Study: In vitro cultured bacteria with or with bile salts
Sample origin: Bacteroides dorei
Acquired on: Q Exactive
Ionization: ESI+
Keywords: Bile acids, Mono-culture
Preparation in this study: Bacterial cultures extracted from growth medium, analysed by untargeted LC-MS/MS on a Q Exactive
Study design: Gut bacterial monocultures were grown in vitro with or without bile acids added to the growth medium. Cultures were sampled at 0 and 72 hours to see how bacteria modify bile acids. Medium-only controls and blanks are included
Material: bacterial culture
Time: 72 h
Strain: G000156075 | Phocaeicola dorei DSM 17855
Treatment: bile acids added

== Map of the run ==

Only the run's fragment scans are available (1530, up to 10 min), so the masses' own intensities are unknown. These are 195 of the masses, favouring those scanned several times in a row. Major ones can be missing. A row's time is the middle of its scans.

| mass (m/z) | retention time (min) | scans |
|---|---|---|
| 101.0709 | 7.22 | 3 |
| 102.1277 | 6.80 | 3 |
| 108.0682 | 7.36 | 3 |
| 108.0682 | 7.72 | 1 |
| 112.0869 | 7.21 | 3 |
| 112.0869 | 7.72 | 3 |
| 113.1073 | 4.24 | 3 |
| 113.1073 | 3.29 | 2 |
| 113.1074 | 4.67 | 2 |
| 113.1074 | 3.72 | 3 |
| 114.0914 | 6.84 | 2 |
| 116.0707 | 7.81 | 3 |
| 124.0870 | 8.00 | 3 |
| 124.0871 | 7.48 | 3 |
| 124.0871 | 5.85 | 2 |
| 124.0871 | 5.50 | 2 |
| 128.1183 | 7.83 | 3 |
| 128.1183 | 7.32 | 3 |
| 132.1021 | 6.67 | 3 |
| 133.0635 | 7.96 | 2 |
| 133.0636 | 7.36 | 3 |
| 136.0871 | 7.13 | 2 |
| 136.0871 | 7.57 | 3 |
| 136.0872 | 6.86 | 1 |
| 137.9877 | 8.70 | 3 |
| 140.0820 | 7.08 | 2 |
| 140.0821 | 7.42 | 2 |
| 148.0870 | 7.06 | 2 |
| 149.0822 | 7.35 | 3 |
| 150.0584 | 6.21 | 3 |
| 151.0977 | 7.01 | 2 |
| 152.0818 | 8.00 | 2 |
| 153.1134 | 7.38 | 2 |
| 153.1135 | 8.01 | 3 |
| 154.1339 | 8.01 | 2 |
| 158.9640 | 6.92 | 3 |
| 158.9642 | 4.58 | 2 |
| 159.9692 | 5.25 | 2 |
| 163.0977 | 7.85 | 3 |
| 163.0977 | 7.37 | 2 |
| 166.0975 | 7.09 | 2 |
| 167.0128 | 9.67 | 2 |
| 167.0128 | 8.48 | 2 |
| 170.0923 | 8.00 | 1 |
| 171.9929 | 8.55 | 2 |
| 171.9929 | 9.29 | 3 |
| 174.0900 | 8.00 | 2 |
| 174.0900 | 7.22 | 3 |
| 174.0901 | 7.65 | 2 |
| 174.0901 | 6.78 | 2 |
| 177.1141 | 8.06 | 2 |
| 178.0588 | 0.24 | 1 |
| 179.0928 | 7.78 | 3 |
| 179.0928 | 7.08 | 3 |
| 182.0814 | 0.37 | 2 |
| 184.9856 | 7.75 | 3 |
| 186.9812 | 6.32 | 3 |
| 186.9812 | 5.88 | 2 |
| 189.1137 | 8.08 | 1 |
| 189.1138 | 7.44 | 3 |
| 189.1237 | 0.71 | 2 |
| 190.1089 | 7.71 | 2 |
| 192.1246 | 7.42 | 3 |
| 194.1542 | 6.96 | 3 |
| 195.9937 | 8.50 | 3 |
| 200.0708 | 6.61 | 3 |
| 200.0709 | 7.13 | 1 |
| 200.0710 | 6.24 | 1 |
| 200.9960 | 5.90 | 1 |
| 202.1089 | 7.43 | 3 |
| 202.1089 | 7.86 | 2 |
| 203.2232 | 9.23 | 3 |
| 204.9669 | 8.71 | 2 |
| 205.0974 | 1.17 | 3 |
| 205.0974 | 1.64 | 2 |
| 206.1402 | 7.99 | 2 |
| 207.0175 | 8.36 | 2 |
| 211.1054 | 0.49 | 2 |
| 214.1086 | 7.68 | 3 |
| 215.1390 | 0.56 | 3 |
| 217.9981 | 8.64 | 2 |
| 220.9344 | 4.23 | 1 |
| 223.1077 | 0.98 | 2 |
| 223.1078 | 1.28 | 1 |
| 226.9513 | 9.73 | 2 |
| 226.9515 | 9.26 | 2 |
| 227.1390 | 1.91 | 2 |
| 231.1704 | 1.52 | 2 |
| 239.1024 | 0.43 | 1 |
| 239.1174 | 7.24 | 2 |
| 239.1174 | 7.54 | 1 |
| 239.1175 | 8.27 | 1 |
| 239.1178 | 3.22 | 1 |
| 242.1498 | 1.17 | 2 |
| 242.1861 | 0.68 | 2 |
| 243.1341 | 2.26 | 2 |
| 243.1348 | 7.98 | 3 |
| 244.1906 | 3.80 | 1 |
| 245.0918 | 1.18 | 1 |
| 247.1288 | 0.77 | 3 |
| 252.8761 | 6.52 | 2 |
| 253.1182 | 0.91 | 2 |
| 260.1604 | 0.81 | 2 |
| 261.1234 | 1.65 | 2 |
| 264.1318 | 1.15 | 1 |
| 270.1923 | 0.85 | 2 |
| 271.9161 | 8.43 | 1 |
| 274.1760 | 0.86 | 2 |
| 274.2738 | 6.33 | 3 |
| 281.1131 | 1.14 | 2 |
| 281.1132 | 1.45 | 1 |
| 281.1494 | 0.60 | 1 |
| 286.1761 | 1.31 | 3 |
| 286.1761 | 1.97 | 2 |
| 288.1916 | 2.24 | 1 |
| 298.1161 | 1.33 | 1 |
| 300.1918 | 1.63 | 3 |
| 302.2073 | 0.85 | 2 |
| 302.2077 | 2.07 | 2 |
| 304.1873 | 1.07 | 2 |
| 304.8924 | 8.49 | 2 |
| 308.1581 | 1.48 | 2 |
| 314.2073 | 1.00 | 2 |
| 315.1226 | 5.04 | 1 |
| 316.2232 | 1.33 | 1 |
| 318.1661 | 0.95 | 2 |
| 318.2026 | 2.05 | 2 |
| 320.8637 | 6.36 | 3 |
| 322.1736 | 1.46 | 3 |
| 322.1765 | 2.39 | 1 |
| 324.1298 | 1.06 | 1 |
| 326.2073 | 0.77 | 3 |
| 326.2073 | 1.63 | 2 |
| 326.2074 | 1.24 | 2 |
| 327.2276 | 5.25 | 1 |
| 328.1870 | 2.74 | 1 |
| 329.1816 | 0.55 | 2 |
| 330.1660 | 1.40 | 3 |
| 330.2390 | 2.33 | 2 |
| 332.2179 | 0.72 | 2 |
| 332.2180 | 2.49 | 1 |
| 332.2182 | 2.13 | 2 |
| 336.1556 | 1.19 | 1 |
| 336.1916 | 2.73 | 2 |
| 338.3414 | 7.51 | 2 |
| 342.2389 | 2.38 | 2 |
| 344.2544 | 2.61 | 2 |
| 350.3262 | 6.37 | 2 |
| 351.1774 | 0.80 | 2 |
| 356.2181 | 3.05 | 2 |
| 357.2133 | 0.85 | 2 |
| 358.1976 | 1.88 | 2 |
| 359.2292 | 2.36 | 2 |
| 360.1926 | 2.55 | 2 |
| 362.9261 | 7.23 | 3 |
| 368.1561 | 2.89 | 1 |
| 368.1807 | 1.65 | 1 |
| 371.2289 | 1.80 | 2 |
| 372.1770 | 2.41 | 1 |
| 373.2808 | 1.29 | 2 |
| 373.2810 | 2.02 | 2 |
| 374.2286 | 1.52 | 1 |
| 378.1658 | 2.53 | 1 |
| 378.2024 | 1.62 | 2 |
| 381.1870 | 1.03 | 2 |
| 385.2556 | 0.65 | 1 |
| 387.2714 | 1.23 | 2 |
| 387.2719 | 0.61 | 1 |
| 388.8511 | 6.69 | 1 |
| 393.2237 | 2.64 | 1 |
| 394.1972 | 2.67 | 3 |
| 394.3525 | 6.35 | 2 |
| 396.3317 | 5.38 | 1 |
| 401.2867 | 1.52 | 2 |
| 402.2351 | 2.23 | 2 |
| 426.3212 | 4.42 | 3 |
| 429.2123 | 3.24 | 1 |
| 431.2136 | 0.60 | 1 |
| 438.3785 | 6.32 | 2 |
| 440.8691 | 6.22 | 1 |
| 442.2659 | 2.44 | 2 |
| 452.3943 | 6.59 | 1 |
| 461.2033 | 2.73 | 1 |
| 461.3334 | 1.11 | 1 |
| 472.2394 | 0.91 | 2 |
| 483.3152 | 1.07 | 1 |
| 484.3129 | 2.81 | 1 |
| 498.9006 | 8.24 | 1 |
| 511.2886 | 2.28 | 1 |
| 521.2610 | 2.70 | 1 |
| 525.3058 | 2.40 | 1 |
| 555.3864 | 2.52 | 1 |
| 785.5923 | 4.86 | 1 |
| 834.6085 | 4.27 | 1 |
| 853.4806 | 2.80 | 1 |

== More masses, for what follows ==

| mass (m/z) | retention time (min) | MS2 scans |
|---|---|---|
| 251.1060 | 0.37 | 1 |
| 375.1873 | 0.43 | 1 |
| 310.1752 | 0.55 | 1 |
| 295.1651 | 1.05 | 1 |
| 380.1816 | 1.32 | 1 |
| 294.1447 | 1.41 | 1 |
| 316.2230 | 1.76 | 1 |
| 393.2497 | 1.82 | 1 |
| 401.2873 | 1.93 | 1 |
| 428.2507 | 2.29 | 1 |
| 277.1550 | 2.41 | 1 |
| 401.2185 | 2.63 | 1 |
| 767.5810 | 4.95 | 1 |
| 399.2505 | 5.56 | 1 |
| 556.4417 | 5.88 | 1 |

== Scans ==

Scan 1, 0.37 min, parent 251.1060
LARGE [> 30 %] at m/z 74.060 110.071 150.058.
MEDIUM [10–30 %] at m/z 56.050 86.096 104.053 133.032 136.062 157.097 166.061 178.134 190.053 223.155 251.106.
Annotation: [M+H]+ of C9H18N2O4S; a weak lead is Thr-Met, CSCCC(NC(=O)C(N)C(C)O)C(=O)O or something close to it. (p = 0.54).
Possible structures for C9H18N2O4S [M+H]+ (probability):
  0.45 Thr-Met, CSCCC(NC(=O)C(N)C(C)O)C(=O)O
  0.55 something else
Peak assignments:
  m/z 251.106 C9H19N2O4S+ (precursor)
  m/z 190.053 C7H12NO3S+ (loss of C2H7NO)
  m/z 157.097 C7H13N2O2+ (loss of C2H6O2S)
  m/z 150.058 C5H12NO2S+
  m/z 133.032 C5H9O2S+
  m/z 104.053 C4H10NS+
  m/z 86.096 C5H12N+
  m/z 74.060 C3H8NO+
  m/z 56.050 C3H6N+

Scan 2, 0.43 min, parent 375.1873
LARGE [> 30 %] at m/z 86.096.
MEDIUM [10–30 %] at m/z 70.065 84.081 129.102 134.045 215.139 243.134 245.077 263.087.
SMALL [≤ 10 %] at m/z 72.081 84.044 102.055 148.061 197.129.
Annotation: [M+H]+ of C15H26N4O7; a weak lead is Ile-Glu-Asn, CCC(C)C(N)C(=O)NC(CCC(=O)O)C(=O)NC(CC(N)=O)C(=O)O or something close to it. (p = 0.51).
Peak assignments:
  m/z 263.087 C9H15N2O7+
  m/z 245.077 C9H13N2O6+
  m/z 243.134 C11H19N2O4+
  m/z 215.139 C10H19N2O3+
  m/z 197.129 C10H17N2O2+
  m/z 148.061 C5H10NO4+
  m/z 134.045 C4H8NO4+
  m/z 129.102 C6H13N2O+
  m/z 102.055 C4H8NO2+
  m/z 86.096 C5H12N+
  m/z 84.081 C5H10N+
  m/z 84.044 C4H6NO+
  m/z 72.081 C4H10N+
  m/z 70.065 C4H8N+

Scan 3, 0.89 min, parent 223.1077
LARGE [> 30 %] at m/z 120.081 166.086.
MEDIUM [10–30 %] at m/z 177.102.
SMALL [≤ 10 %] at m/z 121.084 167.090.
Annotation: [M+H]+ of Glycyl-L-phenylalanine (C11H14N2O3); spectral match. O=C(CN)NC(Cc1ccccc1)C(=O)O. Belongs to Carboxylic acids and derivatives.
Peak assignments:
  m/z 177.102 C10H13N2O+ (loss of CH2O2)
  m/z 166.086 C9H12NO2+ (loss of C2H3NO)
  m/z 120.081 C8H10N+ phenylalanine immonium

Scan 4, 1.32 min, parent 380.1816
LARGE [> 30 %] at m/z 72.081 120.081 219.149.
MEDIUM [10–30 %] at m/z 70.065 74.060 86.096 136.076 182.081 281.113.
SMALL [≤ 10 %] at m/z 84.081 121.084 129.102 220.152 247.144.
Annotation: [M+H]+ of C18H25N3O6; probably Val-Phe-Asp, CC(C)C(N)C(=O)NC(Cc1ccccc1)C(=O)NC(CC(=O)O)C(=O)O or a near isomer. (p = 0.71). Likely class: Polypeptides.
Peak assignments:
  m/z 281.113 C13H17N2O5+ (loss of C5H9NO)
  m/z 247.144 C14H19N2O2+
  m/z 219.149 C13H19N2O+
  m/z 182.081 C9H12NO3+
  m/z 136.076 C8H10NO+
  m/z 129.102 C6H13N2O+
  m/z 120.081 C8H10N+
  m/z 86.096 C5H12N+
  m/z 84.081 C5H10N+
  m/z 74.060 C3H8NO+
  m/z 72.081 C4H10N+
  m/z 70.065 C4H8N+

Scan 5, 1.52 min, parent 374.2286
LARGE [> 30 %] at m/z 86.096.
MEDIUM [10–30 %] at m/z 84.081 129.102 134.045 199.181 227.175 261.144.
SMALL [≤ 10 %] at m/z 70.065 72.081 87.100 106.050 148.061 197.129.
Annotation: [M+H]+ of C17H31N3O6; a weak lead is Ile-Ile-Glu, CCC(C)C(N)C(=O)NC(C(=O)NC(CCC(=O)O)C(=O)O)C(C)CC or something close to it. (p = 0.51).
Possible structures for C17H31N3O6 [M+H]+ (probability):
  0.16 Ile-Ile-Glu, CCC(C)C(N)C(=O)NC(C(=O)NC(CCC(=O)O)C(=O)O)C(C)CC
  0.10 Leu-Leu-Glu, CC(C)CC(N)C(=O)NC(CC(C)C)C(=O)NC(CCC(=O)O)C(=O)O
  0.07 Ile-Leu-Glu, CCC(C)C(N)C(=O)NC(CC(C)C)C(=O)NC(CCC(=O)O)C(=O)O
  0.05 Leu-Ile-Glu, CCC(C)C(NC(=O)C(N)CC(C)C)C(=O)NC(CCC(=O)O)C(=O)O
  0.62 something else
Peak assignments:
  m/z 261.144 C11H21N2O5+
  m/z 227.175 C12H23N2O2+
  m/z 199.181 C11H23N2O+
  m/z 197.129 C10H17N2O2+
  m/z 148.061 C5H10NO4+
  m/z 134.045 C4H8NO4+
  m/z 129.102 C6H13N2O+
  m/z 106.050 C3H8NO3+
  m/z 86.096 C5H12N+
  m/z 84.081 C5H10N+
  m/z 72.081 C4H10N+
  m/z 70.065 C4H8N+

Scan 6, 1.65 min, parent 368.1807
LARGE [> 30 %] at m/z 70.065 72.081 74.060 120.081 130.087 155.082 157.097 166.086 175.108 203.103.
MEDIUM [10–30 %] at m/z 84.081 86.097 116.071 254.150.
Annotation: [M+H]+ of C17H25N3O6; a weak lead is Thr-Thr-Phe, CC(O)C(N)C(=O)NC(C(=O)NC(Cc1ccccc1)C(=O)O)C(C)O or something close to it. (p = 0.67). Likely class: Polypeptides.
Peak assignments:
  m/z 254.150 C12H20N3O3+
  m/z 203.103 C8H15N2O4+
  m/z 175.108 C7H15N2O3+
  m/z 166.086 C9H12NO2+
  m/z 157.097 C7H13N2O2+
  m/z 155.082 C7H11N2O2+
  m/z 130.087 C6H12NO2+
  m/z 120.081 C8H10N+
  m/z 116.071 C5H10NO2+
  m/z 86.097 C5H12N+
  m/z 84.081 C5H10N+
  m/z 74.060 C3H8NO+
  m/z 72.081 C4H10N+
  m/z 70.065 C4H8N+

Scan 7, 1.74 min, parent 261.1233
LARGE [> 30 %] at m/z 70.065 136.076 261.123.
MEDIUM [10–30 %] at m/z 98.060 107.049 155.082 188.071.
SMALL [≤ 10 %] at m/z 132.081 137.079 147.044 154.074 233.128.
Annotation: Putatively cyclo(tyrosyl-prolyl) (C14H16N2O3, [M+H]+): N12CCCC1C(O)=NC(Cc1ccc(O)cc1)C2=O. Class: Organic acids and derivatives > Carboxylic acids and derivatives.
Peak assignments:
  m/z 261.123 C14H17N2O3+ (precursor)
  m/z 233.128 C13H17N2O2+ (loss of CO)
  m/z 155.082 C7H11N2O2+
  m/z 147.044 C9H7O2+
  m/z 136.076 C8H10NO+ tyrosine immonium
  m/z 107.049 C7H7O+ hydroxybenzyl
  m/z 98.060 C5H8NO+
  m/z 70.065 C4H8N+ pyrrolinium (proline/pyrrolidine immonium)

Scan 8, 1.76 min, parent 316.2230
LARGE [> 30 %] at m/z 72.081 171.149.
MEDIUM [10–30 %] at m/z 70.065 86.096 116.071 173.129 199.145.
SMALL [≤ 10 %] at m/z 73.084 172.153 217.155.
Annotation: [M+H]+ of C15H29N3O4; probably CC(C)C(N)C(=O)NC(C(=O)NC(C(=O)O)C(C)C)C(C)C or a near isomer. (p = 0.71). Likely class: Polypeptides.
Peak assignments:
  m/z 217.155 C10H21N2O3+ (loss of C5H9NO)
  m/z 199.145 C10H19N2O2+
  m/z 173.129 C8H17N2O2+
  m/z 171.149 C9H19N2O+
  m/z 116.071 C5H10NO2+
  m/z 86.096 C5H12N+
  m/z 72.081 C4H10N+
  m/z 70.065 C4H8N+

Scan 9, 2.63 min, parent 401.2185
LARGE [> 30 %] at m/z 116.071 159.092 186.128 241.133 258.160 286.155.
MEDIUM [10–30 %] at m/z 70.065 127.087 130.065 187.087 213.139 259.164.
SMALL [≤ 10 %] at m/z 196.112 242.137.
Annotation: [M+H]+ of C21H28N4O4; probably CC(C)C(NC(=O)C(N)Cc1c[nH]c2ccccc12)C(=O)N1CCCC1C(=O)O or a near isomer. (p = 0.76). Likely class: Carboxylic acids and derivatives.
Peak assignments:
  m/z 286.155 C16H20N3O2+
  m/z 258.160 C15H20N3O+
  m/z 241.133 C15H17N2O+
  m/z 213.139 C14H17N2+
  m/z 196.112 C14H14N+
  m/z 187.087 C11H11N2O+
  m/z 186.128 C13H16N+
  m/z 159.092 C10H11N2+
  m/z 130.065 C9H8N+
  m/z 127.087 C6H11N2O+
  m/z 116.071 C5H10NO2+
  m/z 70.065 C4H8N+

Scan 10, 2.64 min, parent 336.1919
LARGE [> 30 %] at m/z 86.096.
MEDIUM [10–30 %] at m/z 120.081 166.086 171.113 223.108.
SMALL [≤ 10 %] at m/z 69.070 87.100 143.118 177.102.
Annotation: [M+H]+ of C17H25N3O4; a weak lead is Ile-Gly-Phe, CCC(C)C(N)C(=O)NCC(=O)NC(Cc1ccccc1)C(=O)O or something close to it. (p = 0.61). Likely class: Polypeptides.
Peak assignments:
  m/z 223.108 C11H15N2O3+
  m/z 177.102 C10H13N2O+
  m/z 171.113 C8H15N2O2+
  m/z 166.086 C9H12NO2+
  m/z 143.118 C7H15N2O+
  m/z 120.081 C8H10N+
  m/z 86.096 C5H12N+
  m/z 69.070 C5H9+

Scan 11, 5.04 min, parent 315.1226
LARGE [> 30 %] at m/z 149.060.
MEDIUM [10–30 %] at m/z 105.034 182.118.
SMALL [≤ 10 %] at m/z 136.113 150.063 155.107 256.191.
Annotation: [M+H]+ of C18H18O5, probably Diethylene glycol dibenzoate, O=C(OCCOCCOC(=O)c1ccccc1)c1ccccc1. (p = 0.82).
Possible structures for C18H18O5 [M+H]+ (probability):
  0.82 Diethylene glycol dibenzoate, O=C(OCCOCCOC(=O)c1ccccc1)c1ccccc1
  0.18 something else
Peak assignments:
  m/z 149.060 C9H9O2+
  m/z 105.034 C7H5O+ benzoyl

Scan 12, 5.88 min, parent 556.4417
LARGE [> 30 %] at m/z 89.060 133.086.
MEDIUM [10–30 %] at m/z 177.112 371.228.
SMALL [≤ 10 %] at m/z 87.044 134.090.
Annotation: [M+NH4]+ of C28H58O9; probably Octaethylene glycol monododecyl ether, CCCCCCCCCCCCOCCOCCOCCOCCOCCOCCOCCOCCO or a near isomer. (p = 0.72). Likely class: Organooxygen compounds.
Peak assignments:
  m/z 371.228 C16H35O9+
  m/z 177.112 C8H17O4+
  m/z 133.086 C6H13O3+
  m/z 89.060 C4H9O2+
  m/z 87.044 C4H7O2+

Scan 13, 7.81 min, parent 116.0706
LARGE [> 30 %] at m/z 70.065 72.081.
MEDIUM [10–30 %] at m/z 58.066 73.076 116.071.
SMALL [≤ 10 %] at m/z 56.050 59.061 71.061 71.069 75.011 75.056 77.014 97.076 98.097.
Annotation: [M+H]+ of C5H9NO2, probably Proline, O=C(O)C1CCCN1. (p = 0.71).
Possible structures for C5H9NO2 [M+H]+ (probability):
  0.71 Proline, O=C(O)C1CCCN1
  0.05 2-(prop-1-enylamino)acetic acid, CC=CNCC(=O)O
  0.24 something else
Peak assignments:
  m/z 116.071 C5H10NO2+ (precursor)
  m/z 72.081 C4H10N+ (loss of CO2)
  m/z 70.065 C4H8N+ pyrrolinium (proline/pyrrolidine immonium)
  m/z 58.066 C3H8N+ (loss of C2H2O2)
  m/z 56.050 C3H6N+ (loss of C2H4O2)

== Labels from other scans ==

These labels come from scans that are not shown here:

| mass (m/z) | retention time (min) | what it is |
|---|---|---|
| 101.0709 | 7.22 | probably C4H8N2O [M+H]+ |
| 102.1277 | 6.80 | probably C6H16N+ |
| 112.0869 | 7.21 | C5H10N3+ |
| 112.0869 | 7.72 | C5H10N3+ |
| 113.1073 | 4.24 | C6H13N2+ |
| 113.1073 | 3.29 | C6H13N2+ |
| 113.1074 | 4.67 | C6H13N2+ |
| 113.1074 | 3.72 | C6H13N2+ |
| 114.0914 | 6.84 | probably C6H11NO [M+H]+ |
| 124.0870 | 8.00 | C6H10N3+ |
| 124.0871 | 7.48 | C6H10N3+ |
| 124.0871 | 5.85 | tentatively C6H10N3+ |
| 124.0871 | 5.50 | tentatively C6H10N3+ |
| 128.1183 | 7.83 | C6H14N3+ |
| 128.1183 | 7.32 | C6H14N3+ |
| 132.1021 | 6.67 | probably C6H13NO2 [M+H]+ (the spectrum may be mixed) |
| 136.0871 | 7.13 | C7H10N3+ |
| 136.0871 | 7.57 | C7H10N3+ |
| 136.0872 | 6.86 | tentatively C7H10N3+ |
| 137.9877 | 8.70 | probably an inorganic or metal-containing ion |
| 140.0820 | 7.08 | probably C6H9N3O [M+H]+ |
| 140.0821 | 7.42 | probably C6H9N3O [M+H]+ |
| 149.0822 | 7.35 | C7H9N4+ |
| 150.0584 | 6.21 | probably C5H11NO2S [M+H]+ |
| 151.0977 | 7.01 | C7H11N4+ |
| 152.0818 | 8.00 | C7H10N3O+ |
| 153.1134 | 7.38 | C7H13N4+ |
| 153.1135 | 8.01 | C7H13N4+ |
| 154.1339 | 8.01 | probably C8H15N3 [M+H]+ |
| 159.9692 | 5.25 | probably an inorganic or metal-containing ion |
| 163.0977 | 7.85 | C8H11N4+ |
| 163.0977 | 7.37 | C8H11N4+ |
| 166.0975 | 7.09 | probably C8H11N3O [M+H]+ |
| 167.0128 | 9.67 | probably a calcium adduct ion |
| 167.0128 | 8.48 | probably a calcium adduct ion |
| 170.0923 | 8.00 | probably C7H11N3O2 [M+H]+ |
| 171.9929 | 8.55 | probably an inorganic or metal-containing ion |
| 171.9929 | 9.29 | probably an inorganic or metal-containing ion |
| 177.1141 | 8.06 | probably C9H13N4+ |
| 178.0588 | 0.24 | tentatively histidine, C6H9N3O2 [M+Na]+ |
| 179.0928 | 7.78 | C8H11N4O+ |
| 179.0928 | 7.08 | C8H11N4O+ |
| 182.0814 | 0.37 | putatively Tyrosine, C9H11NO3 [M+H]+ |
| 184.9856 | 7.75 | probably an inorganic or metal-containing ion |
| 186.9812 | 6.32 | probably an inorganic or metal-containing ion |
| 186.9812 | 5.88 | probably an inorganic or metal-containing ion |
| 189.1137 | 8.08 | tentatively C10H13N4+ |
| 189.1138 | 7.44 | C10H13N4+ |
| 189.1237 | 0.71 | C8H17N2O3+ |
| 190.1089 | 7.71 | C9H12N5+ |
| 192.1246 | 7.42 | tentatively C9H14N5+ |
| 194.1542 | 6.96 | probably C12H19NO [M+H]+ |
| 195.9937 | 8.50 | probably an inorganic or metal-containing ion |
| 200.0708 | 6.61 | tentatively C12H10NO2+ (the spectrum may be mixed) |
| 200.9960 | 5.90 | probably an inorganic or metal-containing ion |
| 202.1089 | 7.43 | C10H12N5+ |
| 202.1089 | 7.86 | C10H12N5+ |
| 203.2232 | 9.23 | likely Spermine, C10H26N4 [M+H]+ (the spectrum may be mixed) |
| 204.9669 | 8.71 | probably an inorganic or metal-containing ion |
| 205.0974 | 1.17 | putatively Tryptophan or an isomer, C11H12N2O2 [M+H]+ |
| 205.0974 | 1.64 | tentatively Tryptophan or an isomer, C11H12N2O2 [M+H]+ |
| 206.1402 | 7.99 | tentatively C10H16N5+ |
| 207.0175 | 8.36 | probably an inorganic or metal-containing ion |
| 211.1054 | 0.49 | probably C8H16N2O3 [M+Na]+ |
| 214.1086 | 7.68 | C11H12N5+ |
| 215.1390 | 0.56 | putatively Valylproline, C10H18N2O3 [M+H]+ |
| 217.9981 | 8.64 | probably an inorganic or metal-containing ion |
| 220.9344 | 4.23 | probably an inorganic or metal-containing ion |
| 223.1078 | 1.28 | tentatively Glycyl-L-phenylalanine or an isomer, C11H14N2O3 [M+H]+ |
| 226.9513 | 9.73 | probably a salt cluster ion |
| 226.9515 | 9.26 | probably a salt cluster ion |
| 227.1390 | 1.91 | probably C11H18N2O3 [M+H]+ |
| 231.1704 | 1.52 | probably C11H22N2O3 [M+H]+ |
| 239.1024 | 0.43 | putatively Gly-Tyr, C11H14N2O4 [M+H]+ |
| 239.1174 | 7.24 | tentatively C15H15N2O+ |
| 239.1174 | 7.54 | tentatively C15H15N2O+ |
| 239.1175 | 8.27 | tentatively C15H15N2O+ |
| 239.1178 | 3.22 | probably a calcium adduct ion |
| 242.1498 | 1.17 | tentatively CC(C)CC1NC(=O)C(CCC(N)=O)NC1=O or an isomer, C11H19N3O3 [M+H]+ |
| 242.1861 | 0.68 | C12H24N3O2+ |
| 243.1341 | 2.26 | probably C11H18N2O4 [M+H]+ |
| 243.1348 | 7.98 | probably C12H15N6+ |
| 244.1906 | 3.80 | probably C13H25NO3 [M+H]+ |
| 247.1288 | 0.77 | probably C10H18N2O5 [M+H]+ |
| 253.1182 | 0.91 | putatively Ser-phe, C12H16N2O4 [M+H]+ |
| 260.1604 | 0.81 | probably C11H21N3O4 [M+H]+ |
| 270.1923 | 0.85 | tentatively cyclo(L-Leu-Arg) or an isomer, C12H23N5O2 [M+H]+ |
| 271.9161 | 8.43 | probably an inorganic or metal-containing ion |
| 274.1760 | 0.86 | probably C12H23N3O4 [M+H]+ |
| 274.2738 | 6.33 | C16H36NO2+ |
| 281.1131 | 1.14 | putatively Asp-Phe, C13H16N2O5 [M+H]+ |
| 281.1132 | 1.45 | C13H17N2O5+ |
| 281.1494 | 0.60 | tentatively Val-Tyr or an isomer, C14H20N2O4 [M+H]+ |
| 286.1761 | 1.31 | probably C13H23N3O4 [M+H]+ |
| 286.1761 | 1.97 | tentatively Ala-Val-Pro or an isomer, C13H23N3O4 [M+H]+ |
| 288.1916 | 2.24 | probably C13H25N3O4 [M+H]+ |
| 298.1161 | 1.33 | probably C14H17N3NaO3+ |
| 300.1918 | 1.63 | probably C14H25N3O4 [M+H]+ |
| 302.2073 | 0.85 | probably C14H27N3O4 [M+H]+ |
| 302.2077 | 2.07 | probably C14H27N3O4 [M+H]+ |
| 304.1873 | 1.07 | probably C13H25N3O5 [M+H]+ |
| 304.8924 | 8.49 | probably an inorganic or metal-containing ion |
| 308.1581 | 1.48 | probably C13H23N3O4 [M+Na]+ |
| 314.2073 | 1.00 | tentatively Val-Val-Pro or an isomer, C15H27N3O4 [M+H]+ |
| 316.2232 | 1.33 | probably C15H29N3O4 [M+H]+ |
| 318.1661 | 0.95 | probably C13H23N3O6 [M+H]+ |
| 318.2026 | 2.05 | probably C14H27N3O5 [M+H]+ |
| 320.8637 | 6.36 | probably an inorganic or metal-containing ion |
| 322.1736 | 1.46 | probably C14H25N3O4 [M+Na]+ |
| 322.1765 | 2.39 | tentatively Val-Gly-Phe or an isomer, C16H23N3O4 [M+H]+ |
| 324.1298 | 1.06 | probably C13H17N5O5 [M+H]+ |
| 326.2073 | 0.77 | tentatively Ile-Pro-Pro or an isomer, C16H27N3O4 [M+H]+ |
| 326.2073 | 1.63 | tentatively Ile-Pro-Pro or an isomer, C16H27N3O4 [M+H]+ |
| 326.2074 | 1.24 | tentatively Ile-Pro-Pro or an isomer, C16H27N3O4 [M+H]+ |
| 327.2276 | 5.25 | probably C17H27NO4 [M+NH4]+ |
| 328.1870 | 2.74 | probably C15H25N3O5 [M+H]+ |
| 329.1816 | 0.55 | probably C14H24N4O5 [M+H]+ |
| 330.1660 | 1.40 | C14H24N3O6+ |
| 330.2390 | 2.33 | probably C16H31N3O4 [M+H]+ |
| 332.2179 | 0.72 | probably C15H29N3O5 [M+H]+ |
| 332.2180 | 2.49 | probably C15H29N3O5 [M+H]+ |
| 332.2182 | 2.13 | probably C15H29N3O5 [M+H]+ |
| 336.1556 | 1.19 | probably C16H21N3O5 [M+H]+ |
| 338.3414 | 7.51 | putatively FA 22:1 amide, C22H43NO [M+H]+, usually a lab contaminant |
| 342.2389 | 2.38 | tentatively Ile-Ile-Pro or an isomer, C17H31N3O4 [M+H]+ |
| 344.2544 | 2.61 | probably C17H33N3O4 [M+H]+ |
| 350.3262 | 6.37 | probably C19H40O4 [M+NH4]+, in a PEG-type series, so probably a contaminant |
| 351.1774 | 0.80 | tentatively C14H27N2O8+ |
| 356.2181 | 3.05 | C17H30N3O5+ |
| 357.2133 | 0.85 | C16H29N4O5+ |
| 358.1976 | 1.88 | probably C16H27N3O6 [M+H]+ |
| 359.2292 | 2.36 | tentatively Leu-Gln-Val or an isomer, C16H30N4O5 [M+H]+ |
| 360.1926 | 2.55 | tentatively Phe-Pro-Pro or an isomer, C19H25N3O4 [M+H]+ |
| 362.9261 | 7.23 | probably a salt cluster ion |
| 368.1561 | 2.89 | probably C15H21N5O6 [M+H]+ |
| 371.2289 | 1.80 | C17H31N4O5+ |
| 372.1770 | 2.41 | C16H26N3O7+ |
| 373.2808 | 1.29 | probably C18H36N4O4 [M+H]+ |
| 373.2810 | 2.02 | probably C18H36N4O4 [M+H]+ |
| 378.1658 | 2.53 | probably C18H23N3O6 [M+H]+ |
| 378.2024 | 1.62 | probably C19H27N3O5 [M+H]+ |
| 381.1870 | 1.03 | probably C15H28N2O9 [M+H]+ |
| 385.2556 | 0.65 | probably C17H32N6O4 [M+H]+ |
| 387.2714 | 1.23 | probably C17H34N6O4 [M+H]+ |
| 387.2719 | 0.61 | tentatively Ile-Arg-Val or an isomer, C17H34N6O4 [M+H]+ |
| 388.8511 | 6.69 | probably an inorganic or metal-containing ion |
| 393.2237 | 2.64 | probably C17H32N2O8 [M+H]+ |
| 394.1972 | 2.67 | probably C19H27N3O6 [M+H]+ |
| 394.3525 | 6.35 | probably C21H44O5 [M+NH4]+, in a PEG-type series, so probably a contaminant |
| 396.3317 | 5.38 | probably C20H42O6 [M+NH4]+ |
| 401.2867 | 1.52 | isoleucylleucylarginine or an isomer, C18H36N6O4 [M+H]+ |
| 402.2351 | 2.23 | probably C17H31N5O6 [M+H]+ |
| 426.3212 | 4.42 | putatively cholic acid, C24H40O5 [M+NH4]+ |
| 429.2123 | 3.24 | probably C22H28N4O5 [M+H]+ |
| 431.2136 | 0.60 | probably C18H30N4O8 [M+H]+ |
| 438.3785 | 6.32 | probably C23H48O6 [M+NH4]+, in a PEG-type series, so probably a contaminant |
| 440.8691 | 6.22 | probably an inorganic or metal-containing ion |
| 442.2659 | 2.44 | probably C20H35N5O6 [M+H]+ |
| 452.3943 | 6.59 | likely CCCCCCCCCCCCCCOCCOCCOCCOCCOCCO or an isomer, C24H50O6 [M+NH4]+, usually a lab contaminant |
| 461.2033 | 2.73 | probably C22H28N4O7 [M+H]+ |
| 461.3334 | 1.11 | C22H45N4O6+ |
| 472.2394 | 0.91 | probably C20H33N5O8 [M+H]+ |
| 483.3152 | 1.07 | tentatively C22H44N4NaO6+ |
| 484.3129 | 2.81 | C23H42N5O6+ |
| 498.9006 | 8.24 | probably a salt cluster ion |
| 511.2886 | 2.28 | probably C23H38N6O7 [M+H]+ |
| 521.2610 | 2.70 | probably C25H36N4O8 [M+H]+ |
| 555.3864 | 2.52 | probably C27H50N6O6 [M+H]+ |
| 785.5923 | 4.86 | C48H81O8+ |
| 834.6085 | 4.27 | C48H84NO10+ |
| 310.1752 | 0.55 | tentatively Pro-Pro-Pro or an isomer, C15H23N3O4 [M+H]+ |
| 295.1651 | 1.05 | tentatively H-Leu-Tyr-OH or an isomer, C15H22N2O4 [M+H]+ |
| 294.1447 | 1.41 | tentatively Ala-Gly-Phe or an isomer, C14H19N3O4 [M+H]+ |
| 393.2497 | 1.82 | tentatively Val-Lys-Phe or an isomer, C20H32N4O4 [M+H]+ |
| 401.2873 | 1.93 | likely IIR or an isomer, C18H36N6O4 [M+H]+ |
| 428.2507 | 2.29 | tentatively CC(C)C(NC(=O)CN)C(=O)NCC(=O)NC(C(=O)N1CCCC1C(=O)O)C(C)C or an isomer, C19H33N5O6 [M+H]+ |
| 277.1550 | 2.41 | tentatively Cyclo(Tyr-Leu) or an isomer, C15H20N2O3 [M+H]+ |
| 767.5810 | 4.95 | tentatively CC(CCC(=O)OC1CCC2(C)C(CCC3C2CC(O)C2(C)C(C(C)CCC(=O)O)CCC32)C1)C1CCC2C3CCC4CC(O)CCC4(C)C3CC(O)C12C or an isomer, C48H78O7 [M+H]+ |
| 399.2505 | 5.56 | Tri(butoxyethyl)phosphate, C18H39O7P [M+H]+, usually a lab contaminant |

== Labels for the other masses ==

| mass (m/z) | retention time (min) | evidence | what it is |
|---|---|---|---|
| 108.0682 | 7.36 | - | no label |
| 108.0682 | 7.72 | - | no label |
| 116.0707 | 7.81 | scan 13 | likely Proline, C5H9NO2 [M+H]+ |
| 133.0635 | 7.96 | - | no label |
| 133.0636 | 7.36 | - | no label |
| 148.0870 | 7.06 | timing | probably [M+H-H2O]+ of the molecule that gives 166.0975 (C8H11N3O) |
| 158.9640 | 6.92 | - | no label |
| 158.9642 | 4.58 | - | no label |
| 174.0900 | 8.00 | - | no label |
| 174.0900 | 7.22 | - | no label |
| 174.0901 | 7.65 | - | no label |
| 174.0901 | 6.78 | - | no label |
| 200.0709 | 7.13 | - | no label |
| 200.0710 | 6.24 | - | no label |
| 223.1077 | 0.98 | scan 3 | putatively Glycyl-L-phenylalanine, C11H14N2O3 [M+H]+ |
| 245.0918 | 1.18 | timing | probably [M+H-2H2O]+ of the molecule that gives 281.1131 (putatively Asp-Phe) |
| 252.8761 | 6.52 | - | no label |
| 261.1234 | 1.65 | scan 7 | putatively cyclo(tyrosyl-prolyl), C14H16N2O3 [M+H]+ |
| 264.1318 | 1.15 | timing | probably [M+Na]+ of the molecule that gives 242.1498 (tentatively CC(C)CC1NC(=O)C(CCC(N)=O)NC1=O or an isomer) |
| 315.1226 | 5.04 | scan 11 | likely Diethylene glycol dibenzoate, C18H18O5 [M+H]+, usually a lab contaminant |
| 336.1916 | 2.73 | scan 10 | tentatively Ile-Gly-Phe or an isomer, C17H25N3O4 [M+H]+ |
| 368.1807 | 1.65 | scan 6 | tentatively Thr-Thr-Phe or an isomer, C17H25N3O6 [M+H]+ |
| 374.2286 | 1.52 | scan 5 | tentatively Ile-Ile-Glu or an isomer, C17H31N3O6 [M+H]+ |
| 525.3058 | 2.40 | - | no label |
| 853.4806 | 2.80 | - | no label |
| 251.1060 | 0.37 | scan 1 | tentatively Thr-Met or an isomer, C9H18N2O4S [M+H]+ |
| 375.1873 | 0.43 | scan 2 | tentatively Ile-Glu-Asn or an isomer, C15H26N4O7 [M+H]+ |
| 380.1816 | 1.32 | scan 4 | likely Val-Phe-Asp or an isomer, C18H25N3O6 [M+H]+ |
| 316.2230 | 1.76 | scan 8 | likely CC(C)C(N)C(=O)NC(C(=O)NC(C(=O)O)C(C)C)C(C)C or an isomer, C15H29N3O4 [M+H]+ |
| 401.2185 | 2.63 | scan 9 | likely CC(C)C(NC(=O)C(N)Cc1c[nH]c2ccccc12)C(=O)N1CCCC1C(=O)O or an isomer, C21H28N4O4 [M+H]+ |
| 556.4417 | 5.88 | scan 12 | likely Octaethylene glycol monododecyl ether or an isomer, C28H58O9 [M+NH4]+, usually a lab contaminant |

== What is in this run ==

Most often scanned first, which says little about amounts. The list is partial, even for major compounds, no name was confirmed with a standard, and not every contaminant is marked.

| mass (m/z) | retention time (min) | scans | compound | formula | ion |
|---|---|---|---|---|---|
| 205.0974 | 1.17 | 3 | putatively Tryptophan or an isomer | C11H12N2O2 | [M+H]+ |
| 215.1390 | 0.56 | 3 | putatively Valylproline | C10H18N2O3 | [M+H]+ |
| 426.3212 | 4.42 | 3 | putatively cholic acid | C24H40O5 | [M+NH4]+ |
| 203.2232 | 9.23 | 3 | likely Spermine (the spectrum may be mixed) | C10H26N4 | [M+H]+ |
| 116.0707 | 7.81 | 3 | likely Proline | C5H9NO2 | [M+H]+ |
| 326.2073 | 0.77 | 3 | tentatively Ile-Pro-Pro or an isomer | C16H27N3O4 | [M+H]+ |
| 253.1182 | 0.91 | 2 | putatively Ser-phe | C12H16N2O4 | [M+H]+ |
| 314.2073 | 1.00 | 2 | tentatively Val-Val-Pro or an isomer | C15H27N3O4 | [M+H]+ |
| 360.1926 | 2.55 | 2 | tentatively Phe-Pro-Pro or an isomer | C19H25N3O4 | [M+H]+ |
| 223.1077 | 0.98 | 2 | putatively Glycyl-L-phenylalanine | C11H14N2O3 | [M+H]+ |
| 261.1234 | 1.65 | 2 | putatively cyclo(tyrosyl-prolyl) | C14H16N2O3 | [M+H]+ |
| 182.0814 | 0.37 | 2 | putatively Tyrosine | C9H11NO3 | [M+H]+ |
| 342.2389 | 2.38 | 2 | tentatively Ile-Ile-Pro or an isomer | C17H31N3O4 | [M+H]+ |
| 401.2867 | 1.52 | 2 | isoleucylleucylarginine or an isomer | C18H36N6O4 | [M+H]+ |
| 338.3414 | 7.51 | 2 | putatively FA 22:1 amide, usually a lab contaminant | C22H43NO | [M+H]+ |
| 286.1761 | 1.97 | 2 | tentatively Ala-Val-Pro or an isomer | C13H23N3O4 | [M+H]+ |
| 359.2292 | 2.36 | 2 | tentatively Leu-Gln-Val or an isomer | C16H30N4O5 | [M+H]+ |
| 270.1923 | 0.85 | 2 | tentatively cyclo(L-Leu-Arg) or an isomer | C12H23N5O2 | [M+H]+ |
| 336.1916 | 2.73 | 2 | tentatively Ile-Gly-Phe or an isomer | C17H25N3O4 | [M+H]+ |
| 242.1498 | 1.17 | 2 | tentatively CC(C)CC1NC(=O)C(CCC(N)=O)NC1=O or an isomer | C11H19N3O3 | [M+H]+ |
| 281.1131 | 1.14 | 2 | putatively Asp-Phe | C13H16N2O5 | [M+H]+ |
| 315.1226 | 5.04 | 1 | likely Diethylene glycol dibenzoate, usually a lab contaminant | C18H18O5 | [M+H]+ |
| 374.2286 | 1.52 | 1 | tentatively Ile-Ile-Glu or an isomer | C17H31N3O6 | [M+H]+ |
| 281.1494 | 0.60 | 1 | tentatively Val-Tyr or an isomer | C14H20N2O4 | [M+H]+ |
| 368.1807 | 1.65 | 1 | tentatively Thr-Thr-Phe or an isomer | C17H25N3O6 | [M+H]+ |
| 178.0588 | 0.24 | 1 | tentatively histidine | C6H9N3O2 | [M+Na]+ |
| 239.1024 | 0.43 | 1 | putatively Gly-Tyr | C11H14N2O4 | [M+H]+ |
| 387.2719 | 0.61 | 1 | tentatively Ile-Arg-Val or an isomer | C17H34N6O4 | [M+H]+ |
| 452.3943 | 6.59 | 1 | likely CCCCCCCCCCCCCCOCCOCCOCCOCCOCCO or an isomer, usually a lab contaminant | C24H50O6 | [M+NH4]+ |
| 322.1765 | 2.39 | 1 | tentatively Val-Gly-Phe or an isomer | C16H23N3O4 | [M+H]+ |
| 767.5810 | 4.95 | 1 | tentatively CC(CCC(=O)OC1CCC2(C)C(CCC3C2CC(O)C2(C)C(C(C)CCC(=O)O)CCC32)C1)C1CCC2C3CCC4CC(O)CCC4(C)C3CC(O)C12C or an isomer | C48H78O7 | [M+H]+ |
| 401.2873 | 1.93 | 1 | likely IIR or an isomer | C18H36N6O4 | [M+H]+ |
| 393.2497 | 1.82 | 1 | tentatively Val-Lys-Phe or an isomer | C20H32N4O4 | [M+H]+ |
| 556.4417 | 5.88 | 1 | likely Octaethylene glycol monododecyl ether or an isomer, usually a lab contaminant | C28H58O9 | [M+NH4]+ |
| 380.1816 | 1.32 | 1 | likely Val-Phe-Asp or an isomer | C18H25N3O6 | [M+H]+ |
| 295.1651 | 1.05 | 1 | tentatively H-Leu-Tyr-OH or an isomer | C15H22N2O4 | [M+H]+ |
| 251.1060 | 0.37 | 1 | tentatively Thr-Met or an isomer | C9H18N2O4S | [M+H]+ |
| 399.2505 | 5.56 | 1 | Tri(butoxyethyl)phosphate, usually a lab contaminant | C18H39O7P | [M+H]+ |
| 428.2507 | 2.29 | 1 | tentatively CC(C)C(NC(=O)CN)C(=O)NCC(=O)NC(C(=O)N1CCCC1C(=O)O)C(C)C or an isomer | C19H33N5O6 | [M+H]+ |
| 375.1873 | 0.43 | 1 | tentatively Ile-Glu-Asn or an isomer | C15H26N4O7 | [M+H]+ |
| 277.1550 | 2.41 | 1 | tentatively Cyclo(Tyr-Leu) or an isomer | C15H20N2O3 | [M+H]+ |
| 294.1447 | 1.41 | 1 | tentatively Ala-Gly-Phe or an isomer | C14H19N3O4 | [M+H]+ |
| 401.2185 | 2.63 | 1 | likely CC(C)C(NC(=O)C(N)Cc1c[nH]c2ccccc12)C(=O)N1CCCC1C(=O)O or an isomer | C21H28N4O4 | [M+H]+ |
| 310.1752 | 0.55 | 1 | tentatively Pro-Pro-Pro or an isomer | C15H23N3O4 | [M+H]+ |
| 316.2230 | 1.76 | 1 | likely CC(C)C(N)C(=O)NC(C(=O)NC(C(=O)O)C(C)C)C(C)C or an isomer | C15H29N3O4 | [M+H]+ |